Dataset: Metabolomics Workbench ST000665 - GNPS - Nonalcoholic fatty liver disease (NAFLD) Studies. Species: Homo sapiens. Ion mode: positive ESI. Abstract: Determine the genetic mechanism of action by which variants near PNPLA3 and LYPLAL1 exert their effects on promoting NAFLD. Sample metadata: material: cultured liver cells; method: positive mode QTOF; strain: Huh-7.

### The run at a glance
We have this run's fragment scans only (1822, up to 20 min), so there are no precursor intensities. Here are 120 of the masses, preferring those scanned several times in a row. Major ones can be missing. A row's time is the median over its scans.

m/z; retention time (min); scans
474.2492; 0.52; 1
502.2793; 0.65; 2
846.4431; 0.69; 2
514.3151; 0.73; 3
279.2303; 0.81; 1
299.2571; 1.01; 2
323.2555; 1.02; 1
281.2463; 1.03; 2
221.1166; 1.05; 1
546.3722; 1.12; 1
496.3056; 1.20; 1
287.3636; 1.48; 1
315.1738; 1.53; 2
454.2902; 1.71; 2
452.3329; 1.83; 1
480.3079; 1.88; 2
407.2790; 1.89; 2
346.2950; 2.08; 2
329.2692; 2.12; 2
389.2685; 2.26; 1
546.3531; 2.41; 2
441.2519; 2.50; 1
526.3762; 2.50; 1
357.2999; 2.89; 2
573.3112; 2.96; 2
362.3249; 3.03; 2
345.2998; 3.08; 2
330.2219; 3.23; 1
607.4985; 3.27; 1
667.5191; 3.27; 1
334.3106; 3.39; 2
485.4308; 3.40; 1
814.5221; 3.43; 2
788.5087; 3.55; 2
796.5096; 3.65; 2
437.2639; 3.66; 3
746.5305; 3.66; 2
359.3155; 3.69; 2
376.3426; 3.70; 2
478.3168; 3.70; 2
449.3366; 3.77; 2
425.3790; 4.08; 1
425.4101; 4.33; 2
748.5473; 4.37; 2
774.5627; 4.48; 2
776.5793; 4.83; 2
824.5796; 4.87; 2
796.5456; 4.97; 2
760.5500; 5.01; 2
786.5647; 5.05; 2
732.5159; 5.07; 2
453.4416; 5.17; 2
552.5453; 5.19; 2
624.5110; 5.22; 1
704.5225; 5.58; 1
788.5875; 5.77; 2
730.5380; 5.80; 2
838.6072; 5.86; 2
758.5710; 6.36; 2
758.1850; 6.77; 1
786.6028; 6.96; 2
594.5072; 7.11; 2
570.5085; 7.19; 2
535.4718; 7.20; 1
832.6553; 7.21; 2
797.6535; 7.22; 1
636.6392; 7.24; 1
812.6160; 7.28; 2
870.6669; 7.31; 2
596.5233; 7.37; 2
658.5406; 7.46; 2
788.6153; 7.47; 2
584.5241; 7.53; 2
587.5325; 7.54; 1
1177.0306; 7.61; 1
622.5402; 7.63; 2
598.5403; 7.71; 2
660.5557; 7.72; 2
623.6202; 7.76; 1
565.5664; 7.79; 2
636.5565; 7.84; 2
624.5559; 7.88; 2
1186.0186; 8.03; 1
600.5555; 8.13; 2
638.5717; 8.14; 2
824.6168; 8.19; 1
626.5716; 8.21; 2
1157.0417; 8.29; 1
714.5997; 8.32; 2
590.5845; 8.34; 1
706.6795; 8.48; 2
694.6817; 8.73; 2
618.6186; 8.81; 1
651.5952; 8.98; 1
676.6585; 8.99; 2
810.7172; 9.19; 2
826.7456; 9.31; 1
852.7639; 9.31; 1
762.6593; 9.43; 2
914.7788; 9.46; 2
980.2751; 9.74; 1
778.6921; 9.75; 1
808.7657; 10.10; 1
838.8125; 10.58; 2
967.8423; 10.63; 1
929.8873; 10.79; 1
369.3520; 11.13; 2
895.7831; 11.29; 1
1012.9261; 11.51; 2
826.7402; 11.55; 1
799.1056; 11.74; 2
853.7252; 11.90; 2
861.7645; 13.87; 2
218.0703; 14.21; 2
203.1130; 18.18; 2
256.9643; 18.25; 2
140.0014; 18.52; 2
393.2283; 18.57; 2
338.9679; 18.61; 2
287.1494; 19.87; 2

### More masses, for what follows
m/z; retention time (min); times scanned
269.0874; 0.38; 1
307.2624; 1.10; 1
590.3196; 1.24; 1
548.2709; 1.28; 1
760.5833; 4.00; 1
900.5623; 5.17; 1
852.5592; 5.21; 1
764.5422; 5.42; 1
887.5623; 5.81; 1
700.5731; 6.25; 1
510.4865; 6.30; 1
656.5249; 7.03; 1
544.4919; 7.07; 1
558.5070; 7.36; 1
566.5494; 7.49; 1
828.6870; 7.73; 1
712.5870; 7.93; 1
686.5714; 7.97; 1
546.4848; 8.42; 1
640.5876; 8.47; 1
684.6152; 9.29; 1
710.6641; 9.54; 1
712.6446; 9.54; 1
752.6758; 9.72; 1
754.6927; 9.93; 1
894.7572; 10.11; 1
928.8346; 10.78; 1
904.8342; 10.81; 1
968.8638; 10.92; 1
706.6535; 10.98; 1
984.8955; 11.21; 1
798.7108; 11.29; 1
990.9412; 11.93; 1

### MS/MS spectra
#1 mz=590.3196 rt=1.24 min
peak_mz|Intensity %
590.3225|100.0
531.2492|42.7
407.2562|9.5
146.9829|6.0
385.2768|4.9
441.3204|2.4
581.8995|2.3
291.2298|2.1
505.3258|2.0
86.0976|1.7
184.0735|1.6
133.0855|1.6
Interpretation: A weak lead: LPC 22:6, C30H50NO7P, [M+Na]+.
Peaks:
  m/z 146.9829 C2H5NaO4P+
  m/z 291.2298 C17H32NaO2+
  m/z 531.2492 C27H41NaO7P+ (C3H9N lost)
  m/z 590.3225 precursor

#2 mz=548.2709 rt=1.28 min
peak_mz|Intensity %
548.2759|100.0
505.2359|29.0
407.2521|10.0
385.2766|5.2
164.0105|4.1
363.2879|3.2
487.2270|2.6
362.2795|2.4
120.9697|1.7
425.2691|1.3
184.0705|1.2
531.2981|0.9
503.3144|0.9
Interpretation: A weak lead: LPE 22:6, C27H44NO7P, [M+Na]+.
Peaks:
  m/z 120.9697 C2H2O4P+
  m/z 385.2766 C25H37O3+ (C2H7NNaO4P lost)
  m/z 505.2359 C25H39NaO7P+ (C2H5N lost)
  m/z 548.2759 precursor

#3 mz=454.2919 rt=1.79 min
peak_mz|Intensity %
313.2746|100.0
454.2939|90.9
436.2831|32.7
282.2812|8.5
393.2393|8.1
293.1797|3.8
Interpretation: Lipid: LPE 16:0 (C21H44NO7P, [M+H]+).
Peaks:
  m/z 282.2812 C18H36NO+ (C3H9O6P lost)
  m/z 313.2746 C19H37O3+ (C2H8NO4P lost)
  m/z 393.2393 C19H38O6P+ (C2H7NO lost)
  m/z 436.2831 C21H43NO6P+ (H2O lost)
  m/z 454.2939 precursor

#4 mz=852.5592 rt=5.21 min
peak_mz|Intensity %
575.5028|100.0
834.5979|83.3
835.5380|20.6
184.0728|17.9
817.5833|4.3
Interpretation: Fragments are those of a phosphatidylinositol. Mass fits PI 34:2, C43H79O13P, as [M+NH4]+.
Peaks:
  m/z 575.5028 C37H67O4+
  m/z 835.5380 C43H80O13P+ (NH3 lost)

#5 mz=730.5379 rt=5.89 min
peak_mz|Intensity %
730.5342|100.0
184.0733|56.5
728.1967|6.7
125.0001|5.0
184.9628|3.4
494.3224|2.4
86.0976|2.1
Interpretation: Fragments are those of a phosphatidylcholine. Mass fits PC 32:2, C40H76NO8P, as [M+H]+.
Peaks:
  m/z 125.0001 C2H6O4P+
  m/z 184.0733 C5H15NO4P+
  m/z 494.3224 C24H49NO7P+
  m/z 730.5342 precursor

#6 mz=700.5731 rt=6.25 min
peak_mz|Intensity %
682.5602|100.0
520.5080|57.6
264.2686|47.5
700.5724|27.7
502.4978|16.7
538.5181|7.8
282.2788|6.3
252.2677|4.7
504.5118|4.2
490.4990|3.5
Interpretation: [M+H]+ of HexCer 18:1;O2/16:0, C40H77NO8 (rule-based lipid annotation).
Peaks:
  m/z 252.2677 C17H34N+
  m/z 264.2686 C18H34N+
  m/z 282.2788 C18H36NO+
  m/z 502.4978 C34H64NO+ (C6H14O7 lost)
  m/z 504.5118 C34H66NO+ (C6H12O7 lost)
  m/z 520.5080 C34H66NO2+ (C6H12O6 lost)
  m/z 538.5181 C34H68NO3+ (C6H10O5 lost)
  m/z 682.5602 C40H76NO7+ (H2O lost)
  m/z 700.5724 precursor

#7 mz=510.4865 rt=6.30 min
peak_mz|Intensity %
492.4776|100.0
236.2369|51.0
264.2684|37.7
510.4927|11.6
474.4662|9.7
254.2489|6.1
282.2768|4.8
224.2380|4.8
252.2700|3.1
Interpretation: A weak lead: Cer 32:1;O2, C32H63NO3, [M+H]+.
Peaks:
  m/z 224.2380 C15H30N+
  m/z 236.2369 C16H30N+
  m/z 254.2489 C16H32NO+
  m/z 264.2684 C18H34N+
  m/z 474.4662 C32H60NO+ (2 H2O lost)
  m/z 492.4776 C32H62NO2+ (H2O lost)
  m/z 510.4927 precursor

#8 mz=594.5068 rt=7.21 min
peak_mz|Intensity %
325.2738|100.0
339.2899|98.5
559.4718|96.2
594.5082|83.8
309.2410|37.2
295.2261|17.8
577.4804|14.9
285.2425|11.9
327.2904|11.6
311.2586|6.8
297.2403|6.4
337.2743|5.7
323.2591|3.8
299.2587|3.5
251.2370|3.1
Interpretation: diacylglycerol; DG 33:3; C36H64O5; [M+NH4]+. Only the total of carbons and double bonds is known.
Peaks:
  m/z 285.2425 C17H33O3+
  m/z 295.2261 C18H31O3+
  m/z 309.2410 C19H33O3+
  m/z 311.2586 C19H35O3+
  m/z 325.2738 C20H37O3+
  m/z 327.2904 C20H39O3+
  m/z 337.2743 C21H37O3+
  m/z 339.2899 C21H39O3+
  m/z 559.4718 C36H63O4+ (H2O + NH3 lost)
  m/z 577.4804 C36H65O5+ (NH3 lost)
  m/z 594.5082 precursor

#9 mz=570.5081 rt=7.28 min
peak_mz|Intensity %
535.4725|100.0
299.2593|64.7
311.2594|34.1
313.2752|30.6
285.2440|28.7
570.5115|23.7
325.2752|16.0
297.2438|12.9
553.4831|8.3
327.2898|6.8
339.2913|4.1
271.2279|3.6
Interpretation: DG 31:1, C34H64O5, [M+NH4]+; diacylglycerol by its class-specific fragments.
Peaks:
  m/z 285.2440 C17H33O3+
  m/z 297.2438 C18H33O3+
  m/z 299.2593 C18H35O3+
  m/z 311.2594 C19H35O3+
  m/z 313.2752 C19H37O3+
  m/z 325.2752 C20H37O3+
  m/z 327.2898 C20H39O3+
  m/z 339.2913 C21H39O3+
  m/z 535.4725 C34H63O4+ (H2O + NH3 lost)
  m/z 553.4831 C34H65O5+ (NH3 lost)
  m/z 570.5115 precursor

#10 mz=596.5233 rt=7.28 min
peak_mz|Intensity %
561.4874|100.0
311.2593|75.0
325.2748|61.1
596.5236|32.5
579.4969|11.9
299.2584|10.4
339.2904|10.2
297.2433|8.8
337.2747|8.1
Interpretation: Fragments are those of a diacylglycerol. Mass fits DG 16:1_17:1, C36H66O5, as [M+NH4]+.
Peaks:
  m/z 297.2433 C18H33O3+
  m/z 299.2584 C18H35O3+
  m/z 311.2593 C19H35O3+
  m/z 325.2748 C20H37O3+
  m/z 337.2747 C21H37O3+
  m/z 339.2904 C21H39O3+
  m/z 561.4874 C36H65O4+ (H2O + NH3 lost)
  m/z 579.4969 C36H67O5+ (NH3 lost)
  m/z 596.5236 precursor

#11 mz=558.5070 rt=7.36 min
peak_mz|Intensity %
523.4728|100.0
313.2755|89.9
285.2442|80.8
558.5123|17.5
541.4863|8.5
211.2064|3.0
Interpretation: Fragments are those of a diacylglycerol. Mass fits DG 14:0_16:0, C33H64O5, as [M+NH4]+. Branching and the place of the chain on the backbone are not determined.
Peaks:
  m/z 285.2442 C17H33O3+
  m/z 313.2755 C19H37O3+
  m/z 523.4728 C33H63O4+ (H2O + NH3 lost)
  m/z 541.4863 C33H65O5+ (NH3 lost)
  m/z 558.5123 precursor

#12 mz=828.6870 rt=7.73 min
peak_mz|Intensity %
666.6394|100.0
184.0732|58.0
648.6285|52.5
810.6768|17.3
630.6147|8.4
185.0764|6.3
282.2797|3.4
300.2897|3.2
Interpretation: [M+H]+ of PC O-40:2, C48H94NO7P (rule-based lipid annotation). Sum composition; the individual chains are not resolved.
Peaks:
  m/z 184.0732 C5H15NO4P+
  m/z 648.6285 C42H82NO3+ (C6H13O4P lost)
  m/z 666.6394 C42H84NO4+ (C6H11O3P lost)
  m/z 810.6768 C48H93NO6P+ (H2O lost)

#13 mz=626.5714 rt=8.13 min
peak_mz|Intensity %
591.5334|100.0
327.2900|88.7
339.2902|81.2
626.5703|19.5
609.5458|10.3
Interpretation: DG 17:0_18:1, C38H72O5, [M+NH4]+; diacylglycerol by its class-specific fragments.
Peaks:
  m/z 327.2900 C20H39O3+
  m/z 339.2902 C21H39O3+
  m/z 591.5334 C38H71O4+ (H2O + NH3 lost)
  m/z 609.5458 C38H73O5+ (NH3 lost)
  m/z 626.5703 precursor

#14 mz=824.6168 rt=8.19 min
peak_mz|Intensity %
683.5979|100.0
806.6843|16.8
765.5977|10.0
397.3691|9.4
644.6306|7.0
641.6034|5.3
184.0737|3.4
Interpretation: phosphatidylethanolamine; PE 42:4; C47H86NO8P; [M+H]+.
Peaks:
  m/z 397.3691 C25H49O3+
  m/z 683.5979 C45H79O4+ (C2H8NO4P lost)

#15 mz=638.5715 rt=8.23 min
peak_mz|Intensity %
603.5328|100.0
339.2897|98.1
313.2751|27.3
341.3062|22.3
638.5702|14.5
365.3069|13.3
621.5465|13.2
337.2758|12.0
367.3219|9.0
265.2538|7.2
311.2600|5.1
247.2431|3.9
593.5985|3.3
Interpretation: Fragments are those of a diacylglycerol. Mass fits DG 18:1_18:1, C39H72O5, as [M+NH4]+. Double-bond positions are not determined.
Peaks:
  m/z 265.2538 C18H33O+
  m/z 311.2600 C19H35O3+
  m/z 313.2751 C19H37O3+
  m/z 337.2758 C21H37O3+
  m/z 339.2897 C21H39O3+
  m/z 341.3062 C21H41O3+
  m/z 365.3069 C23H41O3+
  m/z 367.3219 C23H43O3+
  m/z 603.5328 C39H71O4+ (H2O + NH3 lost)
  m/z 621.5465 C39H73O5+ (NH3 lost)
  m/z 638.5702 precursor

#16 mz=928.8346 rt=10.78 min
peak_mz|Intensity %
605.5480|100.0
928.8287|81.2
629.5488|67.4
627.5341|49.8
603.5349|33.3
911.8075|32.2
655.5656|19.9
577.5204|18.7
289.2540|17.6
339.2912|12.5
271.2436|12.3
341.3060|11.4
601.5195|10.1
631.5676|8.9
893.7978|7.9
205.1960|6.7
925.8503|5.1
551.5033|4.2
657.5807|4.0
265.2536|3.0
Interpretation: Level 3: TG 56:4 | C59H106O6 | [M+NH4]+.
Peaks:
  m/z 205.1960 C15H25+
  m/z 271.2436 C20H31+
  m/z 289.2540 C20H33O+
  m/z 339.2912 C21H39O3+
  m/z 341.3060 C21H41O3+
  m/z 551.5033 C35H67O4+
  m/z 577.5204 C37H69O4+
  m/z 601.5195 C39H69O4+
  m/z 603.5349 C39H71O4+
  m/z 605.5480 C39H73O4+
  m/z 627.5341 C41H71O4+
  m/z 629.5488 C41H73O4+
  m/z 631.5676 C41H75O4+
  m/z 655.5656 C43H75O4+
  m/z 893.7978 C59H105O5+ (H2O + NH3 lost)
  m/z 911.8075 C59H107O6+ (NH3 lost)
  m/z 928.8287 precursor

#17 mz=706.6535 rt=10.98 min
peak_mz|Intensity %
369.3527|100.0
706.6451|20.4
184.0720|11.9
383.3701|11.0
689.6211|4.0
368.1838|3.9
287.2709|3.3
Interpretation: Fragments are those of a cholesteryl ester. Mass fits CE 21:3, C48H80O2, as [M+NH4]+. The chain is known only by its carbons and double bonds.
Peaks:
  m/z 369.3527 C27H45+
  m/z 383.3701 C28H47+
  m/z 706.6451 precursor

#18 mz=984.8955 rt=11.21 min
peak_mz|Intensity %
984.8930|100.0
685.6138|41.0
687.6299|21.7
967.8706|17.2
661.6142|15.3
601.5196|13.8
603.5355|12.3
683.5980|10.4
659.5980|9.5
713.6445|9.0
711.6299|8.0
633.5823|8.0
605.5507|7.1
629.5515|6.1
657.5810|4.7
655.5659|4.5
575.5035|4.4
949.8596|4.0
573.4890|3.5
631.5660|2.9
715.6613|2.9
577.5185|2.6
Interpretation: [M+NH4]+ of TG 60:4, C63H114O6 (rule-based lipid annotation).
Peaks:
  m/z 573.4890 C37H65O4+
  m/z 575.5035 C37H67O4+
  m/z 577.5185 C37H69O4+
  m/z 601.5196 C39H69O4+
  m/z 603.5355 C39H71O4+
  m/z 605.5507 C39H73O4+
  m/z 629.5515 C41H73O4+
  m/z 631.5660 C41H75O4+
  m/z 633.5823 C41H77O4+
  m/z 655.5659 C43H75O4+
  m/z 657.5810 C43H77O4+
  m/z 659.5980 C43H79O4+
  m/z 661.6142 C43H81O4+
  m/z 683.5980 C45H79O4+
  m/z 685.6138 C45H81O4+
  m/z 687.6299 C45H83O4+
  m/z 711.6299 C47H83O4+
  m/z 713.6445 C47H85O4+
  m/z 715.6613 C47H87O4+
  m/z 949.8596 C63H113O5+ (H2O + NH3 lost)
  m/z 967.8706 C63H115O6+ (NH3 lost)
  m/z 984.8930 precursor

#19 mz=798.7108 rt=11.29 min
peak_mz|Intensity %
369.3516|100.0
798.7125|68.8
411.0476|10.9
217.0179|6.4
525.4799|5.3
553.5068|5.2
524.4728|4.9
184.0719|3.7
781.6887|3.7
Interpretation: Likely the lipid CE 28:6 (C55H88O2, [M+NH4]+).
Peaks:
  m/z 369.3516 C27H45+
  m/z 798.7125 precursor

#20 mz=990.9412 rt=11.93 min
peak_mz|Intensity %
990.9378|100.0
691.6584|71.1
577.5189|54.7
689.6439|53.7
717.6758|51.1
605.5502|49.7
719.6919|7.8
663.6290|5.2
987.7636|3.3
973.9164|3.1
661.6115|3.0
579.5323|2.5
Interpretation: [M+NH4]+ of TG 60:1, C63H120O6 (rule-based lipid annotation).
Peaks:
  m/z 577.5189 C37H69O4+
  m/z 605.5502 C39H73O4+
  m/z 661.6115 C43H81O4+
  m/z 663.6290 C43H83O4+
  m/z 689.6439 C45H85O4+
  m/z 691.6584 C45H87O4+
  m/z 717.6758 C47H89O4+
  m/z 719.6919 C47H91O4+
  m/z 973.9164 C63H121O6+ (NH3 lost)
  m/z 990.9378 precursor

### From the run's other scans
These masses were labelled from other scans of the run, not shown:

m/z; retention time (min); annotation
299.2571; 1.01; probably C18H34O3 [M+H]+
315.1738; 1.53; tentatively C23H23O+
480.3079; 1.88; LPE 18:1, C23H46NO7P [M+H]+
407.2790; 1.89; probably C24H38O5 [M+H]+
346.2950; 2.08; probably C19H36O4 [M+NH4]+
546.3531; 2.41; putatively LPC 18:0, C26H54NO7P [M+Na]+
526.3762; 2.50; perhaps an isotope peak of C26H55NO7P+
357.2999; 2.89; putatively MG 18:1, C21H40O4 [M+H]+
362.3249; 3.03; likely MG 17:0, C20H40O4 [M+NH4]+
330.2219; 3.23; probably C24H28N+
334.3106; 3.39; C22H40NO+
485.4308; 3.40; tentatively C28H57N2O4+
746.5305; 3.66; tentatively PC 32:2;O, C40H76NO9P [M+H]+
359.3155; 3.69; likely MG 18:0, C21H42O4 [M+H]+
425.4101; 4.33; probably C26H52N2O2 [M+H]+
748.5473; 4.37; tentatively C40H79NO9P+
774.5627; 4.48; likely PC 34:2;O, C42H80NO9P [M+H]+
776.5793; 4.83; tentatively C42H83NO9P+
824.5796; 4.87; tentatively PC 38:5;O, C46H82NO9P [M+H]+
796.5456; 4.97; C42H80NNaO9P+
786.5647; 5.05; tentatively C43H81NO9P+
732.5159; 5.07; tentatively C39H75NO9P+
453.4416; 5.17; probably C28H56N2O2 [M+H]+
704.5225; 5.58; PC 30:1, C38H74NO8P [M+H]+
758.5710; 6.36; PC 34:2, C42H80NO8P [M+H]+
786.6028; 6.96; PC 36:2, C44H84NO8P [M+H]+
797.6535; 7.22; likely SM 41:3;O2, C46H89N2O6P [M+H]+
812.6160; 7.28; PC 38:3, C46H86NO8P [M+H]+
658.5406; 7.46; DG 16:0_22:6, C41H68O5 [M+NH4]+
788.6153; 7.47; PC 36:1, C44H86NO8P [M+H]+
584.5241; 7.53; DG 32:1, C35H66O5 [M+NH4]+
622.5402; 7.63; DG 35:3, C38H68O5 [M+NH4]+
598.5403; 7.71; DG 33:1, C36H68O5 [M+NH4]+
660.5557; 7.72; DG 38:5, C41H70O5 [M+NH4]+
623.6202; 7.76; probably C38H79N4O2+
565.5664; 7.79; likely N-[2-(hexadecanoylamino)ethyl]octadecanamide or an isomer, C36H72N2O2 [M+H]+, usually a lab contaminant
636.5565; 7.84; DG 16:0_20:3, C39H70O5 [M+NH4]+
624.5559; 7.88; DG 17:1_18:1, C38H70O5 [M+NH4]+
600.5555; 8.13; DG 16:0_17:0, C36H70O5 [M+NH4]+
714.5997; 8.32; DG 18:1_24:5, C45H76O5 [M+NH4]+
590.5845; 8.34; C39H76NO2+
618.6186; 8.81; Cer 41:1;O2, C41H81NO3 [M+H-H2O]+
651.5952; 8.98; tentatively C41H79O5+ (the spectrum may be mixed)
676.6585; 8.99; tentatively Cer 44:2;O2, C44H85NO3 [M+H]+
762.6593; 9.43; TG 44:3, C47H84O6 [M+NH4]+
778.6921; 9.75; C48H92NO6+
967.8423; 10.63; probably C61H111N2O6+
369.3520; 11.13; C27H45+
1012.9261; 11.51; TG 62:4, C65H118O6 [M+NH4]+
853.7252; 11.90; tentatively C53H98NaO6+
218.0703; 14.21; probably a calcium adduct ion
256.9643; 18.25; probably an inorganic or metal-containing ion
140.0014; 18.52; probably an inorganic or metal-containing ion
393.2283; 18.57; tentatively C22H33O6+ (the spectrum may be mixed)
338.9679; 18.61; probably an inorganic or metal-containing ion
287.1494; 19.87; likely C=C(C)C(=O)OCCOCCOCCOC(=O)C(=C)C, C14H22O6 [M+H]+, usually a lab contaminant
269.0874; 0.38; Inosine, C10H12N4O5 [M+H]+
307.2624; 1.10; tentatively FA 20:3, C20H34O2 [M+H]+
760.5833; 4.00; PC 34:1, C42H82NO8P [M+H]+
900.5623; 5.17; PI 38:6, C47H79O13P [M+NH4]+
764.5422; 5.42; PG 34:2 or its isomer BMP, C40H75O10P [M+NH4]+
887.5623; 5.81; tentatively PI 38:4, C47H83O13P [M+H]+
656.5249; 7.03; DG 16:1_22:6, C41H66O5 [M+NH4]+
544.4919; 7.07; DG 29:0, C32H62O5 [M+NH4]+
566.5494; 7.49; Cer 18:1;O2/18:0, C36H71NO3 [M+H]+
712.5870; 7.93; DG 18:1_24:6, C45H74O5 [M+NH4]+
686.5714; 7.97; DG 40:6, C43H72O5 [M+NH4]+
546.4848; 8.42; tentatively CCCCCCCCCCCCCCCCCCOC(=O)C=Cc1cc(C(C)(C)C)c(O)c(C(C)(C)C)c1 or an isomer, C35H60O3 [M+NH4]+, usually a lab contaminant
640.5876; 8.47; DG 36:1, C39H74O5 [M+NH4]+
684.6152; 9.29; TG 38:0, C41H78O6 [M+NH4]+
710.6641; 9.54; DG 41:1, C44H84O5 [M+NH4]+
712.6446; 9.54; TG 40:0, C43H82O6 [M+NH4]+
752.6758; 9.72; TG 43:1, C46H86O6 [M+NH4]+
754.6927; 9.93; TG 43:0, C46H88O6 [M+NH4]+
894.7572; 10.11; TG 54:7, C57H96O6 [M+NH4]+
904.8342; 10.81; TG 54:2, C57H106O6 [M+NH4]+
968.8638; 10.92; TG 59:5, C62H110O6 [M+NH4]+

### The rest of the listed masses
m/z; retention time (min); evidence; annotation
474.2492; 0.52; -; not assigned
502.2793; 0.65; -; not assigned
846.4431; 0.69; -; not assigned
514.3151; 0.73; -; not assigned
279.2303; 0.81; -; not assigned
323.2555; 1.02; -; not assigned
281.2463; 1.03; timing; probably [M+H-H2O]+ of the molecule that gives 299.2571 (C18H34O3)
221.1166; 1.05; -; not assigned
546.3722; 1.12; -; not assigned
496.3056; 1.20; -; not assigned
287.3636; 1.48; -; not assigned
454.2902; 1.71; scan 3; LPE 16:0, C21H44NO7P [M+H]+
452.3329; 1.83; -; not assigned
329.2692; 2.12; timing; probably [M+H]+ of the molecule that gives 346.2950 (C19H36O4)
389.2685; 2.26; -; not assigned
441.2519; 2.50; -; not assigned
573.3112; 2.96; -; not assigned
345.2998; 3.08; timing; probably [M+H]+ of the molecule that gives 362.3249 (likely MG 17:0)
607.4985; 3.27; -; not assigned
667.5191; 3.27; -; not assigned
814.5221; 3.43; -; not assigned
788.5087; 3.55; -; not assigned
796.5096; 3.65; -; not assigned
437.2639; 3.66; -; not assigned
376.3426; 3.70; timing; probably [M+NH4]+ of the molecule that gives 359.3155 (likely MG 18:0)
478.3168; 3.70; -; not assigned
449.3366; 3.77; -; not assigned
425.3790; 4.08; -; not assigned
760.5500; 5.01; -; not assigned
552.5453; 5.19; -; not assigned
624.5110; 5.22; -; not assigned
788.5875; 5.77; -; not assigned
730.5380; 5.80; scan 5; PC 32:2, C40H76NO8P [M+H]+
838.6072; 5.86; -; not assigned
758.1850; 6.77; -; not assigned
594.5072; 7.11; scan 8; DG 33:3, C36H64O5 [M+NH4]+
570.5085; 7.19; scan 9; DG 31:1, C34H64O5 [M+NH4]+
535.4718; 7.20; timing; probably [M+H-H2O]+ of the molecule that gives 570.5085 (DG 31:1)
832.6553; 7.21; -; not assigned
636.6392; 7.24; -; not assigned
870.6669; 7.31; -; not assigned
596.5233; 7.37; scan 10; DG 16:1_17:1, C36H66O5 [M+NH4]+
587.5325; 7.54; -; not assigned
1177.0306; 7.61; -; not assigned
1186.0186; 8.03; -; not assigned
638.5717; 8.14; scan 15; DG 18:1_18:1, C39H72O5 [M+NH4]+
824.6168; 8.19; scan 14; PE 42:4, C47H86NO8P [M+H]+
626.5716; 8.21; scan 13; DG 17:0_18:1, C38H72O5 [M+NH4]+
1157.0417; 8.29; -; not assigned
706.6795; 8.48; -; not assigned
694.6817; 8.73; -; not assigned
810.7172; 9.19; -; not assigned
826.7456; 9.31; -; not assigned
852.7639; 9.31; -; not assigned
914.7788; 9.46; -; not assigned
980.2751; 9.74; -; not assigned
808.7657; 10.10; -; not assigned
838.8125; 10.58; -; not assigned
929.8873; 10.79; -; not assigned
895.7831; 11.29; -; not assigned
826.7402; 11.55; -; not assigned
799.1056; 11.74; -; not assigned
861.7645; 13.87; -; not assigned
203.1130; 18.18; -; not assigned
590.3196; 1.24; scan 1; tentatively LPC 22:6, C30H50NO7P [M+Na]+
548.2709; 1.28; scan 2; tentatively LPE 22:6, C27H44NO7P [M+Na]+
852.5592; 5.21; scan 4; PI 34:2, C43H79O13P [M+NH4]+
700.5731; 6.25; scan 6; HexCer 18:1;O2/16:0, C40H77NO8 [M+H]+
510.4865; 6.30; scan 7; tentatively Cer 32:1;O2, C32H63NO3 [M+H]+
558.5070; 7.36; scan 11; DG 14:0_16:0, C33H64O5 [M+NH4]+
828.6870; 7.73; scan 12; PC O-40:2, C48H94NO7P [M+H]+
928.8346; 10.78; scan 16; TG 56:4, C59H106O6 [M+NH4]+
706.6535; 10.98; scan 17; CE 21:3, C48H80O2 [M+NH4]+
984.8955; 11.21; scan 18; TG 60:4, C63H114O6 [M+NH4]+
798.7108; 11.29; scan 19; likely CE 28:6, C55H88O2 [M+NH4]+
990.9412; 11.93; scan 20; TG 60:1, C63H120O6 [M+NH4]+

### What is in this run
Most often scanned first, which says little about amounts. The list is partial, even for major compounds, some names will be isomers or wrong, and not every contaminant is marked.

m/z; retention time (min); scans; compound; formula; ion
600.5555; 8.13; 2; DG 16:0_17:0; C36H70O5; [M+NH4]+
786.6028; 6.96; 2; PC 36:2; C44H84NO8P; [M+H]+
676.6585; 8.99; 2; tentatively Cer 44:2;O2; C44H85NO3; [M+H]+
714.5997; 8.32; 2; DG 18:1_24:5; C45H76O5; [M+NH4]+
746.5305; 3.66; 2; tentatively PC 32:2;O; C40H76NO9P; [M+H]+
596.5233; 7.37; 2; DG 16:1_17:1; C36H66O5; [M+NH4]+
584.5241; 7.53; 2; DG 32:1; C35H66O5; [M+NH4]+
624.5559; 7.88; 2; DG 17:1_18:1; C38H70O5; [M+NH4]+
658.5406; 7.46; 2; DG 16:0_22:6; C41H68O5; [M+NH4]+
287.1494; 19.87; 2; likely C=C(C)C(=O)OCCOCCOCCOC(=O)C(=C)C, usually a lab contaminant; C14H22O6; [M+H]+
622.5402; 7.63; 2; DG 35:3; C38H68O5; [M+NH4]+
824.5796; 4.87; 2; tentatively PC 38:5;O; C46H82NO9P; [M+H]+
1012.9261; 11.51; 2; TG 62:4; C65H118O6; [M+NH4]+
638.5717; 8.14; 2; DG 18:1_18:1; C39H72O5; [M+NH4]+
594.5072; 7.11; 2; DG 33:3; C36H64O5; [M+NH4]+
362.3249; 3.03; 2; likely MG 17:0; C20H40O4; [M+NH4]+
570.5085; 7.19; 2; DG 31:1; C34H64O5; [M+NH4]+
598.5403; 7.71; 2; DG 33:1; C36H68O5; [M+NH4]+
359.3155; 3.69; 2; likely MG 18:0; C21H42O4; [M+H]+
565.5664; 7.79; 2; likely N-[2-(hexadecanoylamino)ethyl]octadecanamide or an isomer, usually a lab contaminant; C36H72N2O2; [M+H]+
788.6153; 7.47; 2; PC 36:1; C44H86NO8P; [M+H]+
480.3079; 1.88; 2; LPE 18:1; C23H46NO7P; [M+H]+
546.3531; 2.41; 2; putatively LPC 18:0; C26H54NO7P; [M+Na]+
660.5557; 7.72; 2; DG 38:5; C41H70O5; [M+NH4]+
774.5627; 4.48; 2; likely PC 34:2;O; C42H80NO9P; [M+H]+
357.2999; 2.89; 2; putatively MG 18:1; C21H40O4; [M+H]+
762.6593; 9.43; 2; TG 44:3; C47H84O6; [M+NH4]+
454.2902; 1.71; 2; LPE 16:0; C21H44NO7P; [M+H]+
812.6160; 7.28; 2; PC 38:3; C46H86NO8P; [M+H]+
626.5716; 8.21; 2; DG 17:0_18:1; C38H72O5; [M+NH4]+
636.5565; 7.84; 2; DG 16:0_20:3; C39H70O5; [M+NH4]+
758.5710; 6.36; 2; PC 34:2; C42H80NO8P; [M+H]+
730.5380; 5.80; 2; PC 32:2; C40H76NO8P; [M+H]+
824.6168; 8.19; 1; PE 42:4; C47H86NO8P; [M+H]+
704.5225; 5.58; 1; PC 30:1; C38H74NO8P; [M+H]+
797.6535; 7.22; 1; likely SM 41:3;O2; C46H89N2O6P; [M+H]+
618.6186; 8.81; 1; Cer 41:1;O2; C41H81NO3; [M+H-H2O]+
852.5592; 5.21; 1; PI 34:2; C43H79O13P; [M+NH4]+
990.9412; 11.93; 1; TG 60:1; C63H120O6; [M+NH4]+
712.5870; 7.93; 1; DG 18:1_24:6; C45H74O5; [M+NH4]+
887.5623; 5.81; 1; tentatively PI 38:4; C47H83O13P; [M+H]+
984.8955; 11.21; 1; TG 60:4; C63H114O6; [M+NH4]+
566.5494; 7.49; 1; Cer 18:1;O2/18:0; C36H71NO3; [M+H]+
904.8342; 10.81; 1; TG 54:2; C57H106O6; [M+NH4]+
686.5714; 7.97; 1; DG 40:6; C43H72O5; [M+NH4]+
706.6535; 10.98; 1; CE 21:3; C48H80O2; [M+NH4]+
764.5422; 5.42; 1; PG 34:2 or its isomer BMP; C40H75O10P; [M+NH4]+
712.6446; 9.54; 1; TG 40:0; C43H82O6; [M+NH4]+
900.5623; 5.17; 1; PI 38:6; C47H79O13P; [M+NH4]+
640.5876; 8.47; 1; DG 36:1; C39H74O5; [M+NH4]+
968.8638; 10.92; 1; TG 59:5; C62H110O6; [M+NH4]+
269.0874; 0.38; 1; Inosine; C10H12N4O5; [M+H]+
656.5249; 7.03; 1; DG 16:1_22:6; C41H66O5; [M+NH4]+
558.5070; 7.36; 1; DG 14:0_16:0; C33H64O5; [M+NH4]+
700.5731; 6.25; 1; HexCer 18:1;O2/16:0; C40H77NO8; [M+H]+
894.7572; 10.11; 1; TG 54:7; C57H96O6; [M+NH4]+
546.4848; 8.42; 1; tentatively CCCCCCCCCCCCCCCCCCOC(=O)C=Cc1cc(C(C)(C)C)c(O)c(C(C)(C)C)c1 or an isomer, usually a lab contaminant; C35H60O3; [M+NH4]+
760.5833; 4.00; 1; PC 34:1; C42H82NO8P; [M+H]+
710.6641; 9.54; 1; DG 41:1; C44H84O5; [M+NH4]+
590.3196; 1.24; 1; tentatively LPC 22:6; C30H50NO7P; [M+Na]+
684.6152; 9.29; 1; TG 38:0; C41H78O6; [M+NH4]+
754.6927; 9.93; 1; TG 43:0; C46H88O6; [M+NH4]+
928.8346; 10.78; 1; TG 56:4; C59H106O6; [M+NH4]+
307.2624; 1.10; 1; tentatively FA 20:3; C20H34O2; [M+H]+
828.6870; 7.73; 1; PC O-40:2; C48H94NO7P; [M+H]+
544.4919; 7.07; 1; DG 29:0; C32H62O5; [M+NH4]+
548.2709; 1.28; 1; tentatively LPE 22:6; C27H44NO7P; [M+Na]+
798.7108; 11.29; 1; likely CE 28:6; C55H88O2; [M+NH4]+
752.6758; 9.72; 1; TG 43:1; C46H86O6; [M+NH4]+
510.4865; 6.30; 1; tentatively Cer 32:1;O2; C32H63NO3; [M+H]+